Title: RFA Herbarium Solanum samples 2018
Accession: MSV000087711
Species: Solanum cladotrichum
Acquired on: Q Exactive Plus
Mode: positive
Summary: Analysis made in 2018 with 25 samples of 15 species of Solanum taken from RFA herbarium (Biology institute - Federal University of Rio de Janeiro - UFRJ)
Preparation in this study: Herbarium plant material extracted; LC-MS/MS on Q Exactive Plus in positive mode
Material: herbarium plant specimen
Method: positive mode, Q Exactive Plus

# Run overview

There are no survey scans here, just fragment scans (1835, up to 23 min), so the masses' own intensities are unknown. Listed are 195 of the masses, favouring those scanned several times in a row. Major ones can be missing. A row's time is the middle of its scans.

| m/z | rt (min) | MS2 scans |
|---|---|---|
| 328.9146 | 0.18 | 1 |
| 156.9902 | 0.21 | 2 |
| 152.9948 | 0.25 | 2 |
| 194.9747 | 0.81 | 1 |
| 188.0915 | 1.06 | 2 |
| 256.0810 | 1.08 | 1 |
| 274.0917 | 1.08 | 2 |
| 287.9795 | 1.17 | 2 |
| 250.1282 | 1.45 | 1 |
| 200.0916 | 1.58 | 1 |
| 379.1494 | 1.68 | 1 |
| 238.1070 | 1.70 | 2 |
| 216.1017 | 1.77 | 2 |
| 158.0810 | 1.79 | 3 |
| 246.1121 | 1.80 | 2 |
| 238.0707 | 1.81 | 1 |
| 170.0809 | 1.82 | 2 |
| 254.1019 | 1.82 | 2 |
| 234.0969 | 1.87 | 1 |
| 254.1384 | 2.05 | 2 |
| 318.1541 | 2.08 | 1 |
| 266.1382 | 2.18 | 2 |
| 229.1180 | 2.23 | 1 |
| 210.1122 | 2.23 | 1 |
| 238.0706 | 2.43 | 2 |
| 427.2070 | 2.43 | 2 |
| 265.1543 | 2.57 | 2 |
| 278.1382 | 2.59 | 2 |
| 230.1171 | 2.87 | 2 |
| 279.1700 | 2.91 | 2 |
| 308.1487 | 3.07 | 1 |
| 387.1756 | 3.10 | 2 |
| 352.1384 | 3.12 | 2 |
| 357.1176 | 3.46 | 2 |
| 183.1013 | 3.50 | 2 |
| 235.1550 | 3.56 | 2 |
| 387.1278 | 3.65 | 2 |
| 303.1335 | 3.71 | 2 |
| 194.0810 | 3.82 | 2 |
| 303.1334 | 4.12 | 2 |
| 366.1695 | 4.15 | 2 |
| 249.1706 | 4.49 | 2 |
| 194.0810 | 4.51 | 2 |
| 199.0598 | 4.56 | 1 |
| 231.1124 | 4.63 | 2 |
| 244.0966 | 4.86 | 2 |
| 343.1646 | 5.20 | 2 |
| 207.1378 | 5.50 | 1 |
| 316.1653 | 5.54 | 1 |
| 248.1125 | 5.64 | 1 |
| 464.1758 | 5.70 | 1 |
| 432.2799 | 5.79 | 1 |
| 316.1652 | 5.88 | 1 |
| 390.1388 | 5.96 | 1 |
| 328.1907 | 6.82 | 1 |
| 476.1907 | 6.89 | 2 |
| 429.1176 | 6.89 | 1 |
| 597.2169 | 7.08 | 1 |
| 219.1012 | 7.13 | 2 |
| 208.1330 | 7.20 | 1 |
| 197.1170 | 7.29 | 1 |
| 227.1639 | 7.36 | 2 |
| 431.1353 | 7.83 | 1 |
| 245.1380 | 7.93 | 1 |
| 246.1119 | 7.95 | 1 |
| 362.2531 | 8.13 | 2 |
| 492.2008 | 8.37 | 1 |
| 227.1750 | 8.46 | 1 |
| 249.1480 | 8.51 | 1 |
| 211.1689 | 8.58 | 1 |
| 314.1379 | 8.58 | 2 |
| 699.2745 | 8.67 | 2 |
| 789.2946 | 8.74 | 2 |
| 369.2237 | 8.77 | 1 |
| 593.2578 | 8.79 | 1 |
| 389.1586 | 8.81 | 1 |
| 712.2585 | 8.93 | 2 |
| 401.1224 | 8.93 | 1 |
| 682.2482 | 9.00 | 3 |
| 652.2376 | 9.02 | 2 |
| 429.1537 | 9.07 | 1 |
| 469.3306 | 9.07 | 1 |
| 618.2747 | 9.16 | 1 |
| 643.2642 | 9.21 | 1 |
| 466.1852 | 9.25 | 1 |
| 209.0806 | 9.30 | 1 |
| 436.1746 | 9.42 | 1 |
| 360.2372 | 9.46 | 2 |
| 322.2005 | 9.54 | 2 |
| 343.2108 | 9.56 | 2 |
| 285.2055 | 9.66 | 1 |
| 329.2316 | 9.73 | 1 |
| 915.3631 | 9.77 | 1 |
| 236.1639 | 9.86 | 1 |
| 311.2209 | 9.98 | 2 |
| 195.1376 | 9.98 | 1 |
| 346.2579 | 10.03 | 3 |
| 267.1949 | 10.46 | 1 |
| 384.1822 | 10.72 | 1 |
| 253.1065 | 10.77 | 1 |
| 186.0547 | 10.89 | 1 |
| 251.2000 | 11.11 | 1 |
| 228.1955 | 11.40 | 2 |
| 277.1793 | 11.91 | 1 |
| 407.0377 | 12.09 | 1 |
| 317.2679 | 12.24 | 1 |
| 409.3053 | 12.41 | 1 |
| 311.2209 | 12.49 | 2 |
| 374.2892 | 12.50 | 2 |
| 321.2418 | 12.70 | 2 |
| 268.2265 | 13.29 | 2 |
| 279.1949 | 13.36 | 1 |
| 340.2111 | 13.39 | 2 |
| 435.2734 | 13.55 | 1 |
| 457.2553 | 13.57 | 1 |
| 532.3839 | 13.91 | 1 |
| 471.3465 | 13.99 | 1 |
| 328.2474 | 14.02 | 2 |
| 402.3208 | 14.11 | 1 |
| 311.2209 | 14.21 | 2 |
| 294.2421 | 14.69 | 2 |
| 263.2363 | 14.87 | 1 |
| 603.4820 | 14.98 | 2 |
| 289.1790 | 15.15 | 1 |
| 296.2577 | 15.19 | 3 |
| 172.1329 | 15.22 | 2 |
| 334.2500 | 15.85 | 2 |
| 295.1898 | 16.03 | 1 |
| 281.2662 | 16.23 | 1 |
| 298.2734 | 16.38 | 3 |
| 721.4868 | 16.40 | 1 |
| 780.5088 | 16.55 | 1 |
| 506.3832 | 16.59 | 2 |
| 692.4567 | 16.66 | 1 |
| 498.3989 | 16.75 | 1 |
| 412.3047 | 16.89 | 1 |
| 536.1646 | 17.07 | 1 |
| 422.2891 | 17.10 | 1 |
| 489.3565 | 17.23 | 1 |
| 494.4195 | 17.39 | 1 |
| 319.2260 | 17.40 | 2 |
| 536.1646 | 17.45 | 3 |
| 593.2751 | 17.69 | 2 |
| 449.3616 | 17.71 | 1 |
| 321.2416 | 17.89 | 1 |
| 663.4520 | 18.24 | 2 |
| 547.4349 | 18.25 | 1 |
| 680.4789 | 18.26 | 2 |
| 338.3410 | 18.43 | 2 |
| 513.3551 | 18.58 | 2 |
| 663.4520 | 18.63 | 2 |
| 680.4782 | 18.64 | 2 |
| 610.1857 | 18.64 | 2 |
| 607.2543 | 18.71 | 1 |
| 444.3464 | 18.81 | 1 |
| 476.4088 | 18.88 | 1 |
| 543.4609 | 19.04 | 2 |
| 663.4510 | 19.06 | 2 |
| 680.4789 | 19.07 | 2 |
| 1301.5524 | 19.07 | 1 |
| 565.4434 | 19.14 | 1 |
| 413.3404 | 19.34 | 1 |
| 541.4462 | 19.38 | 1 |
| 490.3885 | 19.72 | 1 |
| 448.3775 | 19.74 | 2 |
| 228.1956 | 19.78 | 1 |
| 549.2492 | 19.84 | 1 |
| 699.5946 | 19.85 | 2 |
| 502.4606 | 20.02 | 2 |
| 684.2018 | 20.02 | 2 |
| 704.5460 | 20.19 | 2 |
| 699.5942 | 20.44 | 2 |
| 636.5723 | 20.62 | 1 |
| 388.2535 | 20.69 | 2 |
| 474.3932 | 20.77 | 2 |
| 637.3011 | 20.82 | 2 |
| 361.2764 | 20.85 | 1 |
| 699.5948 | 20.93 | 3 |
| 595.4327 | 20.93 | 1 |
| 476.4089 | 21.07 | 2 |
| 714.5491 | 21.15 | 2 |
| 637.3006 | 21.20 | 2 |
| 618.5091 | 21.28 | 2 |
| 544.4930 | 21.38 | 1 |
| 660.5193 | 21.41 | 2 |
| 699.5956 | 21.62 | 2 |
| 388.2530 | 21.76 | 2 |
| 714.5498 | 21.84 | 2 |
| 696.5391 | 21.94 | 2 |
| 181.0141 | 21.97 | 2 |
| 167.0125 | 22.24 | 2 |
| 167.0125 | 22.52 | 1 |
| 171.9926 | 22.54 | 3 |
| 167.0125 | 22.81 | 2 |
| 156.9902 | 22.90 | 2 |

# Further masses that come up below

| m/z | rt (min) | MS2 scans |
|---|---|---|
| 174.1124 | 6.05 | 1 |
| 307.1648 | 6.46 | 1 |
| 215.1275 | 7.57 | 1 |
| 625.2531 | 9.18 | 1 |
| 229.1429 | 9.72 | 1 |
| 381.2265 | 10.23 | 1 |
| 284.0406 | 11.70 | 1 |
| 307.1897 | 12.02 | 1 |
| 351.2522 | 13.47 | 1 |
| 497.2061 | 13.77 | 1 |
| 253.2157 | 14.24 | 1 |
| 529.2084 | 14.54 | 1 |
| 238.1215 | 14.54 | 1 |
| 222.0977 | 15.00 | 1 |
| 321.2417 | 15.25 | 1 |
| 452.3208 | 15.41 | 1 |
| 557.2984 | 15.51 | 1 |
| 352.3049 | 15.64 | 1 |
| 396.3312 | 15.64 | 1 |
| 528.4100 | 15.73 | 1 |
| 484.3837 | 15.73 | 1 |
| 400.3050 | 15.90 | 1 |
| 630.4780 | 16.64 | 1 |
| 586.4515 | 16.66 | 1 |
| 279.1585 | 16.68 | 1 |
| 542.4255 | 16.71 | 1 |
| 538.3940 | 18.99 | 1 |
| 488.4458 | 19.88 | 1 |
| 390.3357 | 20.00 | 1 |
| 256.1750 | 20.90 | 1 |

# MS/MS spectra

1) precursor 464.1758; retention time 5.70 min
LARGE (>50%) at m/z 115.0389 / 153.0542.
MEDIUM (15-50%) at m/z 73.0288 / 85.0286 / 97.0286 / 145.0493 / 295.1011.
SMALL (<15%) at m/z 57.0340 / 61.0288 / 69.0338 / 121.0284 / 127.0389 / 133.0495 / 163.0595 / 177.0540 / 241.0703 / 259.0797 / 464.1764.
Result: Putatively Gaultherin (C19H26O12, [M+NH4]+): COC(=O)c1ccccc1OC1OC(COC2OCC(O)C(O)C2O)C(O)C(O)C1O Stereochemistry is not determined. (Organooxygen compounds).
Fragment ions:
- m/z 464.1764 precursor
- m/z 295.1011 C11H19O9+
- m/z 241.0703 C11H13O6+
- m/z 163.0595 C6H11O5+
- m/z 153.0542 C8H9O3+
- m/z 145.0493 C6H9O4+
- m/z 133.0495 C5H9O4+
- m/z 127.0389 C6H7O3+
- m/z 121.0284 C7H5O2+
- m/z 115.0389 C5H7O3+
- m/z 97.0286 C5H5O2+
- m/z 85.0286 C4H5O2+
- m/z 73.0288 C3H5O2+
- m/z 69.0338 C4H5O+
- m/z 61.0288 C2H5O2+
- m/z 57.0340 C3H5O+

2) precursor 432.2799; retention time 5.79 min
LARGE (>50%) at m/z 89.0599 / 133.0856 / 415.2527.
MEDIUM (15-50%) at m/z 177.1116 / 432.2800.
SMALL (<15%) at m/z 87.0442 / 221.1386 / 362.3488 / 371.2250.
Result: [M+NH4]+ of C18H38O10; best candidate, uncertain: Nonaethylene glycol, OCCOCCOCCOCCOCCOCCOCCOCCOCCO. Class: Organooxygen compounds.
Fragment ions:
- m/z 432.2800 precursor
- m/z 415.2527 C18H39O10+
- m/z 221.1386 C10H21O5+
- m/z 177.1116 C8H17O4+
- m/z 133.0856 C6H13O3+
- m/z 89.0599 C4H9O2+
- m/z 87.0442 C4H7O2+
Structure candidates for C18H38O10 [M+NH4]+, most likely first:
- Nonaethylene glycol, OCCOCCOCCOCCOCCOCCOCCOCCOCCO, p=52%
- not listed, p=48%

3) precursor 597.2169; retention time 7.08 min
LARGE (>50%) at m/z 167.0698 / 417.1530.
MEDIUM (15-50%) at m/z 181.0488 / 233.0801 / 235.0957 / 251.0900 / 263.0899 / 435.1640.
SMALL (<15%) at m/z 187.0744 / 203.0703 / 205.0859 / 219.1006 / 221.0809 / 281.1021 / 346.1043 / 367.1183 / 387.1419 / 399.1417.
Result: [M+H]+ of C28H36O14; a weak lead is COc1cc(C(=O)C2COC(c3cc(OC)c(OC4OC(CO)C(O)C(O)C4O)c(OC)c3)C2CO)cc(OC)c1O or something close to it. Class: Lignan glycosides.
Fragment ions:
- m/z 435.1640 C22H27O9+
- m/z 417.1530 C22H25O8+
- m/z 281.1021 C14H17O6+
- m/z 235.0957 C13H15O4+
- m/z 233.0801 C13H13O4+
- m/z 221.0809 C12H13O4+
- m/z 205.0859 C12H13O3+
- m/z 181.0488 C9H9O4+
- m/z 167.0698 C9H11O3+

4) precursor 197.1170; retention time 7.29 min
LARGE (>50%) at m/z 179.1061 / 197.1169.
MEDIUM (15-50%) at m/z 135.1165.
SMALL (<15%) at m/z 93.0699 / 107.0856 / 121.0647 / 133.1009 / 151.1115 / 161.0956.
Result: [M+H]+ of Loliolide (C11H16O3); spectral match. CC1(C)CC(O)CC2(C)OC(=O)C=C12. Belongs to Organoheterocyclic compounds / Benzofurans.
Fragment ions:
- m/z 197.1169 precursor
- m/z 179.1061 C11H15O2+
- m/z 161.0956 C11H13O+
- m/z 151.1115 C10H15O+
- m/z 135.1165 C10H15+
- m/z 133.1009 C10H13+
- m/z 121.0647 C8H9O+
- m/z 107.0856 C8H11+
- m/z 93.0699 C7H9+

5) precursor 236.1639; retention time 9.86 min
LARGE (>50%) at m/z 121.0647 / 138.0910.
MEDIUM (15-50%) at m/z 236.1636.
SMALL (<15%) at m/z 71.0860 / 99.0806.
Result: [M+H]+ of C14H21NO2; best candidate, uncertain: N-hexanoyltyramine, CCCCCC(=O)NCCc1ccc(O)cc1. Class: Phenols.
Fragment ions:
- m/z 236.1636 precursor
- m/z 138.0910 C8H12NO+
- m/z 121.0647 C8H9O+
- m/z 99.0806 C6H11O+
- m/z 71.0860 C5H11+
Structure candidates for C14H21NO2 [M+H]+, most likely first:
- N-hexanoyltyramine, CCCCCC(=O)NCCc1ccc(O)cc1, p=50%
- not listed, p=50%

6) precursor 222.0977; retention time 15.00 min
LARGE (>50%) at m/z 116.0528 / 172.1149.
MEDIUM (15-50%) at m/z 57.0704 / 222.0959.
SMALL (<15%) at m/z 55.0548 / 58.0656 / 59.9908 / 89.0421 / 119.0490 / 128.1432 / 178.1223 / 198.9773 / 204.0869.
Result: [M+H]+ of C9H19NOS2; best candidate, uncertain: hydroxy N,N-dibutylcarbamodithioate, CCCCN(CCCC)C(=S)SO. Class: Organonitrogen compounds.
Fragment ions:
- m/z 222.0959 precursor
- m/z 204.0869 C9H18NS2+
- m/z 172.1149 C9H18NS+
- m/z 128.1432 C8H18N+
- m/z 116.0528 C5H10NS+
- m/z 89.0421 C4H9S+
- m/z 59.9908 CH2NS+
- m/z 58.0656 C3H8N+
- m/z 57.0704 C4H9+
Structure candidates for C9H19NOS2 [M+H]+, most likely first:
- hydroxy N,N-dibutylcarbamodithioate, CCCCN(CCCC)C(=S)SO, p=59%
- not listed, p=41%

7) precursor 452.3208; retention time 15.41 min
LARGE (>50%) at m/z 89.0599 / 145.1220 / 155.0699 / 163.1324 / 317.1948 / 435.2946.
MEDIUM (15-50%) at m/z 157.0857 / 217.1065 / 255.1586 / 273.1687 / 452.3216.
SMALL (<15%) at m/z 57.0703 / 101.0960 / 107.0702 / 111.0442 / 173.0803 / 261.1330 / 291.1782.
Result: [M+NH4]+ of C22H42O8; best candidate, uncertain: Bis[2-(2-butoxyethoxy)ethyl] hexandioate, CCCCOCCOCCOC(=O)CCCCC(=O)OCCOCCOCCCC.
Fragment ions:
- m/z 452.3216 precursor
- m/z 435.2946 C22H43O8+
- m/z 217.1065 C10H17O5+
- m/z 173.0803 C8H13O4+
- m/z 163.1324 C8H19O3+
- m/z 157.0857 C8H13O3+
- m/z 155.0699 C8H11O3+
- m/z 145.1220 C8H17O2+
- m/z 111.0442 C6H7O2+
- m/z 107.0702 C4H11O3+
- m/z 101.0960 C6H13O+
- m/z 89.0599 C4H9O2+
- m/z 57.0703 C4H9+
Structure candidates for C22H42O8 [M+NH4]+, most likely first:
- Bis[2-(2-butoxyethoxy)ethyl] hexandioate, CCCCOCCOCCOC(=O)CCCCC(=O)OCCOCCOCCCC, p=69%
- bis[2-(2-butoxyethoxy)ethyl] 2-propylpropanedioate, CCCCOCCOCCOC(=O)C(CCC)C(=O)OCCOCCOCCCC, p=3%
- not listed, p=28%

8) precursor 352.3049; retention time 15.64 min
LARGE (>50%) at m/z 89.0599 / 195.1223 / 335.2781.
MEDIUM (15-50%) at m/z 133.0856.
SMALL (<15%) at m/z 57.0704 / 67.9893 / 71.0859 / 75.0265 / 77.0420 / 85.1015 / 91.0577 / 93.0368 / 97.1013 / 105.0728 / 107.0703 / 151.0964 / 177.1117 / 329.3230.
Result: [M+NH4]+ of C18H38O5; a weak lead is 2-[2-[2-(2-decoxyethoxy)ethoxy]ethoxy]ethanol, CCCCCCCCCCOCCOCCOCCOCCO or something close to it. Class: Organooxygen compounds.
Fragment ions:
- m/z 335.2781 C18H39O5+
- m/z 195.1223 C8H19O5+
- m/z 151.0964 C6H15O4+
- m/z 107.0703 C4H11O3+
- m/z 85.1015 C6H13+
- m/z 71.0859 C5H11+
- m/z 57.0704 C4H9+

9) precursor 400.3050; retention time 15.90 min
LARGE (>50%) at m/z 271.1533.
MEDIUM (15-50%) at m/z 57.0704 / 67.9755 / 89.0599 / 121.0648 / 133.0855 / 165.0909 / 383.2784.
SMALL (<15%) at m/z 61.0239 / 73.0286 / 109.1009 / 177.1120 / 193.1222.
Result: [M+NH4]+ of C22H38O5, probably Triton X-45(n=4), CC(C)(C)CC(C)(C)c1ccc(OCCOCCOCCOCCO)cc1. Class: Benzene and substituted derivatives.
Fragment ions:
- m/z 383.2784 C22H39O5+
- m/z 271.1533 C14H23O5+ (piece *c1ccc(OCCOCCOCCOCCO)cc1)
- m/z 193.1222 C12H17O2+
- m/z 165.0909 C10H13O2+
- m/z 121.0648 C8H9O+
- m/z 109.1009 C8H13+
- m/z 73.0286 C3H5O2+
- m/z 57.0704 C4H9+ (piece *C(C)(C)C)
Structure candidates for C22H38O5 [M+NH4]+, most likely first:
- Triton X-45(n=4), CC(C)(C)CC(C)(C)c1ccc(OCCOCCOCCOCCO)cc1, p=78%
- not listed, p=22%

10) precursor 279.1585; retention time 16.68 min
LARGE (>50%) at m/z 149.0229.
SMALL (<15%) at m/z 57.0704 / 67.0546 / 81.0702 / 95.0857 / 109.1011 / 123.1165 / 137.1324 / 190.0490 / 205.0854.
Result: [M+H]+ of C16H22O4; a weak lead is Dibutyl phthalate, CCCCOC(=O)c1ccccc1C(=O)OCCCC or something close to it. Class: Benzene and substituted derivatives.
Fragment ions:
- m/z 205.0854 C12H13O3+
- m/z 149.0229 C8H5O3+
- m/z 95.0857 C7H11+
- m/z 81.0702 C6H9+
- m/z 57.0704 C4H9+

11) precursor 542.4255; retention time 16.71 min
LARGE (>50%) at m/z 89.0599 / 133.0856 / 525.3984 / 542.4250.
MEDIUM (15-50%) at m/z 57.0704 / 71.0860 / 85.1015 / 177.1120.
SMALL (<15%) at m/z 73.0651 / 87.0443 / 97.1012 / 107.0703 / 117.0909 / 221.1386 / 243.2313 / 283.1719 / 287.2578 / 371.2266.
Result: [M+NH4]+ of C27H56O9; a weak lead is CCCCCCCCCCCOCCOCCOCCOCCOCCOCCOCCOCCO or something close to it. Class: Organooxygen compounds.
Fragment ions:
- m/z 542.4250 precursor
- m/z 525.3984 C27H57O9+
- m/z 371.2266 C16H35O9+
- m/z 287.2578 C17H35O3+
- m/z 243.2313 C15H31O2+
- m/z 221.1386 C10H21O5+
- m/z 177.1120 C8H17O4+
- m/z 133.0856 C6H13O3+
- m/z 117.0909 C6H13O2+
- m/z 97.1012 C7H13+
- m/z 89.0599 C4H9O2+
- m/z 87.0443 C4H7O2+
- m/z 85.1015 C6H13+
- m/z 73.0651 C4H9O+
- m/z 71.0860 C5H11+
- m/z 57.0704 C4H9+

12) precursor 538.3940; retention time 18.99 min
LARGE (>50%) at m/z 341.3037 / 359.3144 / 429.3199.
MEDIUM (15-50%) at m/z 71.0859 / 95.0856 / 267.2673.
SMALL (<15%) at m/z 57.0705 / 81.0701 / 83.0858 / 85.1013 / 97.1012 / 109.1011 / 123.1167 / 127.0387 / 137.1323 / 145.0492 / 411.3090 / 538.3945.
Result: Likely the lipid MGMG 18:0 (C27H52O9, [M+NH4]+).
Fragment ions:
- m/z 538.3945 precursor
- m/z 429.3199 C24H45O6+
- m/z 411.3090 C24H43O5+
- m/z 359.3144 C21H43O4+
- m/z 341.3037 C21H41O3+
- m/z 267.2673 C18H35O+
- m/z 145.0492 C6H9O4+
- m/z 137.1323 C10H17+
- m/z 127.0387 C6H7O3+
- m/z 123.1167 C9H15+
- m/z 109.1011 C8H13+
- m/z 97.1012 C7H13+
- m/z 95.0856 C7H11+
- m/z 85.1013 C6H13+
- m/z 83.0858 C6H11+
- m/z 81.0701 C6H9+
- m/z 71.0859 C5H11+
- m/z 57.0705 C4H9+

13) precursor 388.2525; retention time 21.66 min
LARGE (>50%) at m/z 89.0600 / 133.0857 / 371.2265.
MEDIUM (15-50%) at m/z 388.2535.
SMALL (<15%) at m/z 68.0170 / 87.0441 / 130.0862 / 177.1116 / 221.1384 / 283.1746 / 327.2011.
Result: C16H34O9, seen as [M+NH4]+; assigned to Octaethylene glycol, OCCOCCOCCOCCOCCOCCOCCOCCO. Class: Organooxygen compounds.
Fragment ions:
- m/z 388.2535 precursor
- m/z 371.2265 C16H35O9+
- m/z 177.1116 C8H17O4+ (piece *CCOCCOCCOCCO)
- m/z 133.0857 C6H13O3+ (piece *CCOCCOCCO)
- m/z 89.0600 C4H9O2+ (piece *CCOCCO)
Structure candidates for C16H34O9 [M+NH4]+, most likely first:
- Octaethylene glycol, OCCOCCOCCOCCOCCOCCOCCOCCO, p=92%
- not listed, p=8%

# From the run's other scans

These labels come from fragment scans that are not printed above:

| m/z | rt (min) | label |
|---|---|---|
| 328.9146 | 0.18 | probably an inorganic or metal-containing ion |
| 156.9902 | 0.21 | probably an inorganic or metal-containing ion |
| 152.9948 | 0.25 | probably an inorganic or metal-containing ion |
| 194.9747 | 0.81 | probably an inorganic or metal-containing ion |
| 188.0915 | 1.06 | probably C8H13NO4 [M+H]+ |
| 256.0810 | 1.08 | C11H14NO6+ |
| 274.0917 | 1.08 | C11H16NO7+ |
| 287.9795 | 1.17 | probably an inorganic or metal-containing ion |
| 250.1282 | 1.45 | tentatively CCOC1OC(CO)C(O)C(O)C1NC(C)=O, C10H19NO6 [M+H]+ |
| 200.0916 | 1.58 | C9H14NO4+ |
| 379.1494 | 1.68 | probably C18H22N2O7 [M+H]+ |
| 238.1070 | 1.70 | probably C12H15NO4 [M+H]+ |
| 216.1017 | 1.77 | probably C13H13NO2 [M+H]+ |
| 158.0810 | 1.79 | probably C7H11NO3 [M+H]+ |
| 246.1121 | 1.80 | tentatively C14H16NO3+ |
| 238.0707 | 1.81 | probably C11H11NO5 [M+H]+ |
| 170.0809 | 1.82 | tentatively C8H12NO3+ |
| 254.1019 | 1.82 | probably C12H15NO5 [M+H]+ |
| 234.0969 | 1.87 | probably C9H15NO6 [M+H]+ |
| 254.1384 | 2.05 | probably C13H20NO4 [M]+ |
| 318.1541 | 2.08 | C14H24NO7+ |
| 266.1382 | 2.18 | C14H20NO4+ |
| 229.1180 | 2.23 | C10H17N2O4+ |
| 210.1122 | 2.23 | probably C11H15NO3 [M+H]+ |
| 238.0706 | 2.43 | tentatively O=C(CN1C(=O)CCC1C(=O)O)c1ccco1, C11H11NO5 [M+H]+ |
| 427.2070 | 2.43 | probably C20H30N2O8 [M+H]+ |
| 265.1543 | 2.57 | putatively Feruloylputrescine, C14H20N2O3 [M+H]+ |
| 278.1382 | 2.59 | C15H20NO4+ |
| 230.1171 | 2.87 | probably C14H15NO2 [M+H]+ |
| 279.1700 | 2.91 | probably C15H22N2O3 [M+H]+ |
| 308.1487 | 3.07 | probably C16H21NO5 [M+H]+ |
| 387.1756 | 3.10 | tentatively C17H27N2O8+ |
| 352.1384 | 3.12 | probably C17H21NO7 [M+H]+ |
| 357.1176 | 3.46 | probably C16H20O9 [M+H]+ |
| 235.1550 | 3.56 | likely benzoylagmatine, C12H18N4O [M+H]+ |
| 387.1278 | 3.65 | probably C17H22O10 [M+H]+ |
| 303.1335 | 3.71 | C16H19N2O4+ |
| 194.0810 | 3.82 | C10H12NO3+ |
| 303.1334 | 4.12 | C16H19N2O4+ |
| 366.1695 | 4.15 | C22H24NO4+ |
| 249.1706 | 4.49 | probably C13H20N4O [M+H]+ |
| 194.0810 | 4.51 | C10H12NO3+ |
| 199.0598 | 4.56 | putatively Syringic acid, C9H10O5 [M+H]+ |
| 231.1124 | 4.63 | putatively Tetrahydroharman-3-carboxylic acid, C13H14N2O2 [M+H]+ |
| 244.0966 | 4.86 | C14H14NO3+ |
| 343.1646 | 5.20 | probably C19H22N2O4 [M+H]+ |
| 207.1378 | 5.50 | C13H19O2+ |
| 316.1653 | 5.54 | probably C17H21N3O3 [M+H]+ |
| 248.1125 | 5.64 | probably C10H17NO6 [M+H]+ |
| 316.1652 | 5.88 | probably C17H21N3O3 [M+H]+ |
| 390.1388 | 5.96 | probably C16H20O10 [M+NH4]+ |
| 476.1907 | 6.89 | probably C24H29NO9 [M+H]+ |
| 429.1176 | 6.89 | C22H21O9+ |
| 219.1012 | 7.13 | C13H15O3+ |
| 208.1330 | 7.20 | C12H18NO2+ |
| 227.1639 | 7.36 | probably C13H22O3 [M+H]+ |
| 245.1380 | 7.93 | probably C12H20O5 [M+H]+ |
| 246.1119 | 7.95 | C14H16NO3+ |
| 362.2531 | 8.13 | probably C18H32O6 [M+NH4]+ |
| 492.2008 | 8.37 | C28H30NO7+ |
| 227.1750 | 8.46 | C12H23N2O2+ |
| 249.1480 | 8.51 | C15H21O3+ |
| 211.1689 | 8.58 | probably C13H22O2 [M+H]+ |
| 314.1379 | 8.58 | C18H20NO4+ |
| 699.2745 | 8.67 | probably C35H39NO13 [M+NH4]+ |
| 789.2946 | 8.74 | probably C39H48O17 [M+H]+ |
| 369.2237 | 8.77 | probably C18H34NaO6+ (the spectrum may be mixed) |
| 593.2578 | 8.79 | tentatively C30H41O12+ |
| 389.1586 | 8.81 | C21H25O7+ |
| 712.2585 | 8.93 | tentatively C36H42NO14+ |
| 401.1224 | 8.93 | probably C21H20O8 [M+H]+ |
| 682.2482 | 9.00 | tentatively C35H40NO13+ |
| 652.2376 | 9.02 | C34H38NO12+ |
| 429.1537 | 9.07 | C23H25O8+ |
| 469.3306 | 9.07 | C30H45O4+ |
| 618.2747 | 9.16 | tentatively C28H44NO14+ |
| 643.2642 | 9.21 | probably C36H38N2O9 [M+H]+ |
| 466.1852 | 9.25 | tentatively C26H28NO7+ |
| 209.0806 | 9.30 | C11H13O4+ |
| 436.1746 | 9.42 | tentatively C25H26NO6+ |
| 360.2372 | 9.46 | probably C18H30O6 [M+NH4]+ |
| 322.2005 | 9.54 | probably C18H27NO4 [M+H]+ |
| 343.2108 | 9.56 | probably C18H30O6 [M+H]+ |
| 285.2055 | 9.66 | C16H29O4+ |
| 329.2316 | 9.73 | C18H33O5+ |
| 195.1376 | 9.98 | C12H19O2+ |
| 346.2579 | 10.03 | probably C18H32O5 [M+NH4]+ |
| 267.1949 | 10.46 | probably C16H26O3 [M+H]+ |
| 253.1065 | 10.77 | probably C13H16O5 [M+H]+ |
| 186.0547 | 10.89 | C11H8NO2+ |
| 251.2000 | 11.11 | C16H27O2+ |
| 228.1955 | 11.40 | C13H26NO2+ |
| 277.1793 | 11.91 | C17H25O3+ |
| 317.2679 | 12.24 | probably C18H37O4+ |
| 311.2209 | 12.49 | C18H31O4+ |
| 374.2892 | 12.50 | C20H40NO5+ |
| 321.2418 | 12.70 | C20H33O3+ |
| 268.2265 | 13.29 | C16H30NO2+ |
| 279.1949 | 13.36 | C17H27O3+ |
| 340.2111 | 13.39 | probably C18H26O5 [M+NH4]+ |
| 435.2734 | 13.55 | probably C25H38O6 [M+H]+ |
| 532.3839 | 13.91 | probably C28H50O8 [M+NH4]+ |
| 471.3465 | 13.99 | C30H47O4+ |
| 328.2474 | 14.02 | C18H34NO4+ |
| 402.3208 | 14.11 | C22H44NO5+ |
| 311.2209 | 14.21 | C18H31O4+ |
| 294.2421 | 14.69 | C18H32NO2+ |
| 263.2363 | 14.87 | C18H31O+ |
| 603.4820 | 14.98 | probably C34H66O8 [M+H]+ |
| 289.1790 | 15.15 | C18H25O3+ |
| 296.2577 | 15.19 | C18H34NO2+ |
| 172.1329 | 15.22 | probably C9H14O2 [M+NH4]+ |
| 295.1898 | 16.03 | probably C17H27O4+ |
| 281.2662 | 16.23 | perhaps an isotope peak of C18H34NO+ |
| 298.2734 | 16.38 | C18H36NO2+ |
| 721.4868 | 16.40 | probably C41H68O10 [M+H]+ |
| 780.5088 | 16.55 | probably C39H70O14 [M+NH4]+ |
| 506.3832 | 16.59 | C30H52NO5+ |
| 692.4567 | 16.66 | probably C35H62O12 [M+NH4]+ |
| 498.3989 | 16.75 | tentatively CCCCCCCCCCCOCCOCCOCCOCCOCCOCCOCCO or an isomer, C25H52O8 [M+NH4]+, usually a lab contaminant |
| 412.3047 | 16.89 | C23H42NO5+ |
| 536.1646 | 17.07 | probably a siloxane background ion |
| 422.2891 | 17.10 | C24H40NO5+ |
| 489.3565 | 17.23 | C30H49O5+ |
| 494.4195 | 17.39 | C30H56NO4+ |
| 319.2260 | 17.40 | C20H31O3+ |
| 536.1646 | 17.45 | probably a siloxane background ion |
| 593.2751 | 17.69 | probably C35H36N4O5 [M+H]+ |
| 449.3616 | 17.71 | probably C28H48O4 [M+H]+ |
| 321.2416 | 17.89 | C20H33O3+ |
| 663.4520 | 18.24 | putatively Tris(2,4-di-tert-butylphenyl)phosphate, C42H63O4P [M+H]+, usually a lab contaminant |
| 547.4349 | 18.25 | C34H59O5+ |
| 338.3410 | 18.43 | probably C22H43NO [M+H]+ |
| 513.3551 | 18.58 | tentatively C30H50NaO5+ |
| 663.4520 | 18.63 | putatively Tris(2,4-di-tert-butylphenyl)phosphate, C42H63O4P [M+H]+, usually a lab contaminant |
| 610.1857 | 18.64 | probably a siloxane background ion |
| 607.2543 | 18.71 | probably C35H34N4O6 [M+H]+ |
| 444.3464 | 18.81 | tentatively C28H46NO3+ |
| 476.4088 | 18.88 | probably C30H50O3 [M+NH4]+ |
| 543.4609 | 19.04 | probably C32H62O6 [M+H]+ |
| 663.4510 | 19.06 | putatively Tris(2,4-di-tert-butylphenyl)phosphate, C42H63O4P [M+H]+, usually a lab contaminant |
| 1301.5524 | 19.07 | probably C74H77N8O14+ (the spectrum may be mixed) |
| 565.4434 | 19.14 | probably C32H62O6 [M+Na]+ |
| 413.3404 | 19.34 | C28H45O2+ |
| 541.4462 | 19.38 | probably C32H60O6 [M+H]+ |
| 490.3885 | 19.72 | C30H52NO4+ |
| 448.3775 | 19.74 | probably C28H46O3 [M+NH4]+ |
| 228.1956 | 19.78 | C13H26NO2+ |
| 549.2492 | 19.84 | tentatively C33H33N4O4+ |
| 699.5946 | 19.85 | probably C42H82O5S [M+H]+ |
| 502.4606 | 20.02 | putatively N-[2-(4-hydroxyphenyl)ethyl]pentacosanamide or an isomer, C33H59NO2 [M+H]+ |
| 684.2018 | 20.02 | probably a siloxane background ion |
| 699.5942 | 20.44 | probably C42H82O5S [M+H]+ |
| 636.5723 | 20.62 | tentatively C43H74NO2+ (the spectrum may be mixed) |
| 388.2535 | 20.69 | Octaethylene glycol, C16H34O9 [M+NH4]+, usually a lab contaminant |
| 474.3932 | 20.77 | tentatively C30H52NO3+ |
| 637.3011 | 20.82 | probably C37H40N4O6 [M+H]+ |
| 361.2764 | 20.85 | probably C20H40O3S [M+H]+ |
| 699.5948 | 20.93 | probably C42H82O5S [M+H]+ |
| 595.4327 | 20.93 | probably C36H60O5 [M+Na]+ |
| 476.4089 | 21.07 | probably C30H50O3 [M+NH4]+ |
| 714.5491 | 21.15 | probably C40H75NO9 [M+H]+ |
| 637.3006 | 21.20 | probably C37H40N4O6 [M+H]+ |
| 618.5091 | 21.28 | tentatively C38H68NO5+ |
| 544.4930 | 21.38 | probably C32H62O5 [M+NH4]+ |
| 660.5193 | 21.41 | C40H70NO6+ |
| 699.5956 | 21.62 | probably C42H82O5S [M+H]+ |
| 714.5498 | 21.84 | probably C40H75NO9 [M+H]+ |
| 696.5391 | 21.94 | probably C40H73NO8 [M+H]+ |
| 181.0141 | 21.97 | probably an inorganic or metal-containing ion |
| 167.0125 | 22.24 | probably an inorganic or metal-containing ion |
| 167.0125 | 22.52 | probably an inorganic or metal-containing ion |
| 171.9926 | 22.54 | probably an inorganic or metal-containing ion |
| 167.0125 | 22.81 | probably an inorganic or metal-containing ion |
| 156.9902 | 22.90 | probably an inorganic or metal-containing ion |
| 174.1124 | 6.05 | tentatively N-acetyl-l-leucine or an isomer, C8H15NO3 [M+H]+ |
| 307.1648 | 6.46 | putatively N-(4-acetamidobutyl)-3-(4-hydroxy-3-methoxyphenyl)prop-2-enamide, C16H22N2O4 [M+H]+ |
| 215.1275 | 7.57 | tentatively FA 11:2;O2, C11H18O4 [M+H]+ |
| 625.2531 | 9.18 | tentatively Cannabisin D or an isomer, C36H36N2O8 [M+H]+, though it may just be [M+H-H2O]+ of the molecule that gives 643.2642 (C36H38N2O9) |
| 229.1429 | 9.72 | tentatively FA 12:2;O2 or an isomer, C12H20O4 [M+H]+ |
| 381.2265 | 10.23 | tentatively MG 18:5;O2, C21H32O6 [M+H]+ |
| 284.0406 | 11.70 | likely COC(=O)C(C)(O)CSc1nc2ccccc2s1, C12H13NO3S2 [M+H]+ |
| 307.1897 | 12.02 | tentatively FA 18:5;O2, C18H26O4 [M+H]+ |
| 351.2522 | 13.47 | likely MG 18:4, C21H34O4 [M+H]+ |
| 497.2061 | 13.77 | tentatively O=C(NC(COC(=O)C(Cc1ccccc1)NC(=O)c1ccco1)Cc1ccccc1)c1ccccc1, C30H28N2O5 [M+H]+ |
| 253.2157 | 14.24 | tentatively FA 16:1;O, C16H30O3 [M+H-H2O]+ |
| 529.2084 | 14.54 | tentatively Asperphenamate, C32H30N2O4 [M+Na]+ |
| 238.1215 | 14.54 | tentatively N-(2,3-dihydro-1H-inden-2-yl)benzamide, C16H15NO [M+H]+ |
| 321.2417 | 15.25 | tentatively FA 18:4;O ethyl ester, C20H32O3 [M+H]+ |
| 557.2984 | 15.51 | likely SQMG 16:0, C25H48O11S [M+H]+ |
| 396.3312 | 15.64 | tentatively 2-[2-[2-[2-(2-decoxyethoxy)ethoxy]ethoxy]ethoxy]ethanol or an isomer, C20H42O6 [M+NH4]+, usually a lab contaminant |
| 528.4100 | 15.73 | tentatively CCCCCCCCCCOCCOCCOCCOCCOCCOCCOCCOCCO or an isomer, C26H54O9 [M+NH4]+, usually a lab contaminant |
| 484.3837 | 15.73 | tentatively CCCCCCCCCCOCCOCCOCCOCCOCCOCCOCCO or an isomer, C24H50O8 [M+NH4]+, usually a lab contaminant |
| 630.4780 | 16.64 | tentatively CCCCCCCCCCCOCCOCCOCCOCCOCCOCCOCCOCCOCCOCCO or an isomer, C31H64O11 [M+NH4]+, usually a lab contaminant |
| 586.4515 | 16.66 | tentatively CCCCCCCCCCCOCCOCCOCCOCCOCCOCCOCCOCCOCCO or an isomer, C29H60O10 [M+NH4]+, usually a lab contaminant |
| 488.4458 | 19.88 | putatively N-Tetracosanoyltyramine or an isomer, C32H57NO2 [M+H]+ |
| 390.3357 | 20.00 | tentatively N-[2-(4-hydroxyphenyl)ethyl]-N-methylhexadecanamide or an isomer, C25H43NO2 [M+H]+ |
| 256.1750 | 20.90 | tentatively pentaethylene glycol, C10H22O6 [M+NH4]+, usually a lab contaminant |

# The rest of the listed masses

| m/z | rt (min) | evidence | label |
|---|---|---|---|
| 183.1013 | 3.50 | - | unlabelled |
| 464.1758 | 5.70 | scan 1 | putatively Gaultherin or an isomer, C19H26O12 [M+NH4]+ |
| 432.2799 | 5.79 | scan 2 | tentatively Nonaethylene glycol, C18H38O10 [M+NH4]+, usually a lab contaminant |
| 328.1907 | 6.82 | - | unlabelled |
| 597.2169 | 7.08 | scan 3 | tentatively COc1cc(C(=O)C2COC(c3cc(OC)c(OC4OC(CO)C(O)C(O)C4O)c(OC)c3)C2CO)cc(OC)c1O or an isomer, C28H36O14 [M+H]+ |
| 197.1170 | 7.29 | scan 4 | putatively Loliolide, C11H16O3 [M+H]+ |
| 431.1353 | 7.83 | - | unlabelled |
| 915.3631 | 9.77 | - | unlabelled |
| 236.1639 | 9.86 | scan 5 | tentatively N-hexanoyltyramine, C14H21NO2 [M+H]+ |
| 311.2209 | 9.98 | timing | probably [M+H-H2O]+ of the molecule that gives 346.2579 (C18H32O5) |
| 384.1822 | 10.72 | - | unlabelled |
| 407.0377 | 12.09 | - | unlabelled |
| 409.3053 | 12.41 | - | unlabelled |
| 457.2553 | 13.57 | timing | probably [M+Na]+ of the molecule that gives 435.2734 (C25H38O6) |
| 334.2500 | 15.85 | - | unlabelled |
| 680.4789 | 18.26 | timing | probably [M+NH4]+ of the molecule that gives 663.4520 (putatively Tris(2,4-di-tert-butylphenyl)phosphate), usually a lab contaminant |
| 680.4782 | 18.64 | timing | probably [M+NH4]+ of the molecule that gives 663.4520 (putatively Tris(2,4-di-tert-butylphenyl)phosphate), usually a lab contaminant |
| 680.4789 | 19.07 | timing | probably [M+NH4]+ of the molecule that gives 663.4510 (putatively Tris(2,4-di-tert-butylphenyl)phosphate), usually a lab contaminant |
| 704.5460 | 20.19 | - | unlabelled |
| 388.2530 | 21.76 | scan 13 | Octaethylene glycol, C16H34O9 [M+NH4]+, usually a lab contaminant |
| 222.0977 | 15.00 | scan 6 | tentatively hydroxy N,N-dibutylcarbamodithioate, C9H19NOS2 [M+H]+, usually a lab contaminant |
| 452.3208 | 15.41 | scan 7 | tentatively Bis[2-(2-butoxyethoxy)ethyl] hexandioate, C22H42O8 [M+NH4]+, usually a lab contaminant |
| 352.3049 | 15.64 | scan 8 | tentatively 2-[2-[2-(2-decoxyethoxy)ethoxy]ethoxy]ethanol or an isomer, C18H38O5 [M+NH4]+, usually a lab contaminant |
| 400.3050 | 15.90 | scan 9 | likely Triton X-45(n=4), C22H38O5 [M+NH4]+, usually a lab contaminant |
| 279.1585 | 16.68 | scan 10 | tentatively Dibutyl phthalate or an isomer, C16H22O4 [M+H]+, usually a lab contaminant |
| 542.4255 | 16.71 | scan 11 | tentatively CCCCCCCCCCCOCCOCCOCCOCCOCCOCCOCCOCCO or an isomer, C27H56O9 [M+NH4]+, usually a lab contaminant |
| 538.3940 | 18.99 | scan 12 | likely MGMG 18:0, C27H52O9 [M+NH4]+ |

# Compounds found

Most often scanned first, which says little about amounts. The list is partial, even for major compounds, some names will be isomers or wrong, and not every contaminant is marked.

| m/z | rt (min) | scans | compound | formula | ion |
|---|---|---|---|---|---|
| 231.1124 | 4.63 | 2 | putatively Tetrahydroharman-3-carboxylic acid | C13H14N2O2 | [M+H]+ |
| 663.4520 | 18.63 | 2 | putatively Tris(2,4-di-tert-butylphenyl)phosphate, usually a lab contaminant | C42H63O4P | [M+H]+ |
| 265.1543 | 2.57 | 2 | putatively Feruloylputrescine | C14H20N2O3 | [M+H]+ |
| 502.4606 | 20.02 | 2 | putatively N-[2-(4-hydroxyphenyl)ethyl]pentacosanamide or an isomer | C33H59NO2 | [M+H]+ |
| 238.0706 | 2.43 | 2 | tentatively O=C(CN1C(=O)CCC1C(=O)O)c1ccco1 | C11H11NO5 | [M+H]+ |
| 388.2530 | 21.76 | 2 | Octaethylene glycol, usually a lab contaminant | C16H34O9 | [M+NH4]+ |
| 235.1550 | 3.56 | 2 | likely benzoylagmatine | C12H18N4O | [M+H]+ |
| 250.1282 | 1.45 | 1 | tentatively CCOC1OC(CO)C(O)C(O)C1NC(C)=O | C10H19NO6 | [M+H]+ |
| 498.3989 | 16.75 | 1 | tentatively CCCCCCCCCCCOCCOCCOCCOCCOCCOCCOCCO or an isomer, usually a lab contaminant | C25H52O8 | [M+NH4]+ |
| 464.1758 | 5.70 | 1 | putatively Gaultherin or an isomer | C19H26O12 | [M+NH4]+ |
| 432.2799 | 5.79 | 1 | tentatively Nonaethylene glycol, usually a lab contaminant | C18H38O10 | [M+NH4]+ |
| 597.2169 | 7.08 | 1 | tentatively COc1cc(C(=O)C2COC(c3cc(OC)c(OC4OC(CO)C(O)C(O)C4O)c(OC)c3)C2CO)cc(OC)c1O or an isomer | C28H36O14 | [M+H]+ |
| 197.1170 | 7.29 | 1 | putatively Loliolide | C11H16O3 | [M+H]+ |
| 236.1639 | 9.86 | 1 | tentatively N-hexanoyltyramine | C14H21NO2 | [M+H]+ |
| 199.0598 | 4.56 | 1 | putatively Syringic acid | C9H10O5 | [M+H]+ |
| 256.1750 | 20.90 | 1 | tentatively pentaethylene glycol, usually a lab contaminant | C10H22O6 | [M+NH4]+ |
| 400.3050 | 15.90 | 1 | likely Triton X-45(n=4), usually a lab contaminant | C22H38O5 | [M+NH4]+ |
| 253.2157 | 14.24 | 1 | tentatively FA 16:1;O | C16H30O3 | [M+H-H2O]+ |
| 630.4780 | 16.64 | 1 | tentatively CCCCCCCCCCCOCCOCCOCCOCCOCCOCCOCCOCCOCCOCCO or an isomer, usually a lab contaminant | C31H64O11 | [M+NH4]+ |
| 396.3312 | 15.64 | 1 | tentatively 2-[2-[2-[2-(2-decoxyethoxy)ethoxy]ethoxy]ethoxy]ethanol or an isomer, usually a lab contaminant | C20H42O6 | [M+NH4]+ |
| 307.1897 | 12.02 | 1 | tentatively FA 18:5;O2 | C18H26O4 | [M+H]+ |
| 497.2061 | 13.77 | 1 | tentatively O=C(NC(COC(=O)C(Cc1ccccc1)NC(=O)c1ccco1)Cc1ccccc1)c1ccccc1 | C30H28N2O5 | [M+H]+ |
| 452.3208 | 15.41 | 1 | tentatively Bis[2-(2-butoxyethoxy)ethyl] hexandioate, usually a lab contaminant | C22H42O8 | [M+NH4]+ |
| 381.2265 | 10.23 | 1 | tentatively MG 18:5;O2 | C21H32O6 | [M+H]+ |
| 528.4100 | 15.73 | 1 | tentatively CCCCCCCCCCOCCOCCOCCOCCOCCOCCOCCOCCO or an isomer, usually a lab contaminant | C26H54O9 | [M+NH4]+ |
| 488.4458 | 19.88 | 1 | putatively N-Tetracosanoyltyramine or an isomer | C32H57NO2 | [M+H]+ |
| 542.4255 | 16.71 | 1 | tentatively CCCCCCCCCCCOCCOCCOCCOCCOCCOCCOCCOCCO or an isomer, usually a lab contaminant | C27H56O9 | [M+NH4]+ |
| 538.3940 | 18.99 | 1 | likely MGMG 18:0 | C27H52O9 | [M+NH4]+ |
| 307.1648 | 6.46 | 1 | putatively N-(4-acetamidobutyl)-3-(4-hydroxy-3-methoxyphenyl)prop-2-enamide | C16H22N2O4 | [M+H]+ |
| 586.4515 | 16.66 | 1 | tentatively CCCCCCCCCCCOCCOCCOCCOCCOCCOCCOCCOCCOCCO or an isomer, usually a lab contaminant | C29H60O10 | [M+NH4]+ |
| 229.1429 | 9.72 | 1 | tentatively FA 12:2;O2 or an isomer | C12H20O4 | [M+H]+ |
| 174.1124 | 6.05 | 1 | tentatively N-acetyl-l-leucine or an isomer | C8H15NO3 | [M+H]+ |
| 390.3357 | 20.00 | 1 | tentatively N-[2-(4-hydroxyphenyl)ethyl]-N-methylhexadecanamide or an isomer | C25H43NO2 | [M+H]+ |
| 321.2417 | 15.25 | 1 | tentatively FA 18:4;O ethyl ester | C20H32O3 | [M+H]+ |
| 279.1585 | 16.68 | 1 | tentatively Dibutyl phthalate or an isomer, usually a lab contaminant | C16H22O4 | [M+H]+ |
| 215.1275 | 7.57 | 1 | tentatively FA 11:2;O2 | C11H18O4 | [M+H]+ |
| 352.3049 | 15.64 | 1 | tentatively 2-[2-[2-(2-decoxyethoxy)ethoxy]ethoxy]ethanol or an isomer, usually a lab contaminant | C18H38O5 | [M+NH4]+ |
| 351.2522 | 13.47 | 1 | likely MG 18:4 | C21H34O4 | [M+H]+ |
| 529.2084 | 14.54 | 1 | tentatively Asperphenamate | C32H30N2O4 | [M+Na]+ |
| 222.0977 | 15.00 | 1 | tentatively hydroxy N,N-dibutylcarbamodithioate, usually a lab contaminant | C9H19NOS2 | [M+H]+ |
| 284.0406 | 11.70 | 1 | likely COC(=O)C(C)(O)CSc1nc2ccccc2s1 | C12H13NO3S2 | [M+H]+ |
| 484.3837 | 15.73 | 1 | tentatively CCCCCCCCCCOCCOCCOCCOCCOCCOCCOCCO or an isomer, usually a lab contaminant | C24H50O8 | [M+NH4]+ |
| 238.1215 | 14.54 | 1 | tentatively N-(2,3-dihydro-1H-inden-2-yl)benzamide | C16H15NO | [M+H]+ |
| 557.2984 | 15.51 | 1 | likely SQMG 16:0 | C25H48O11S | [M+H]+ |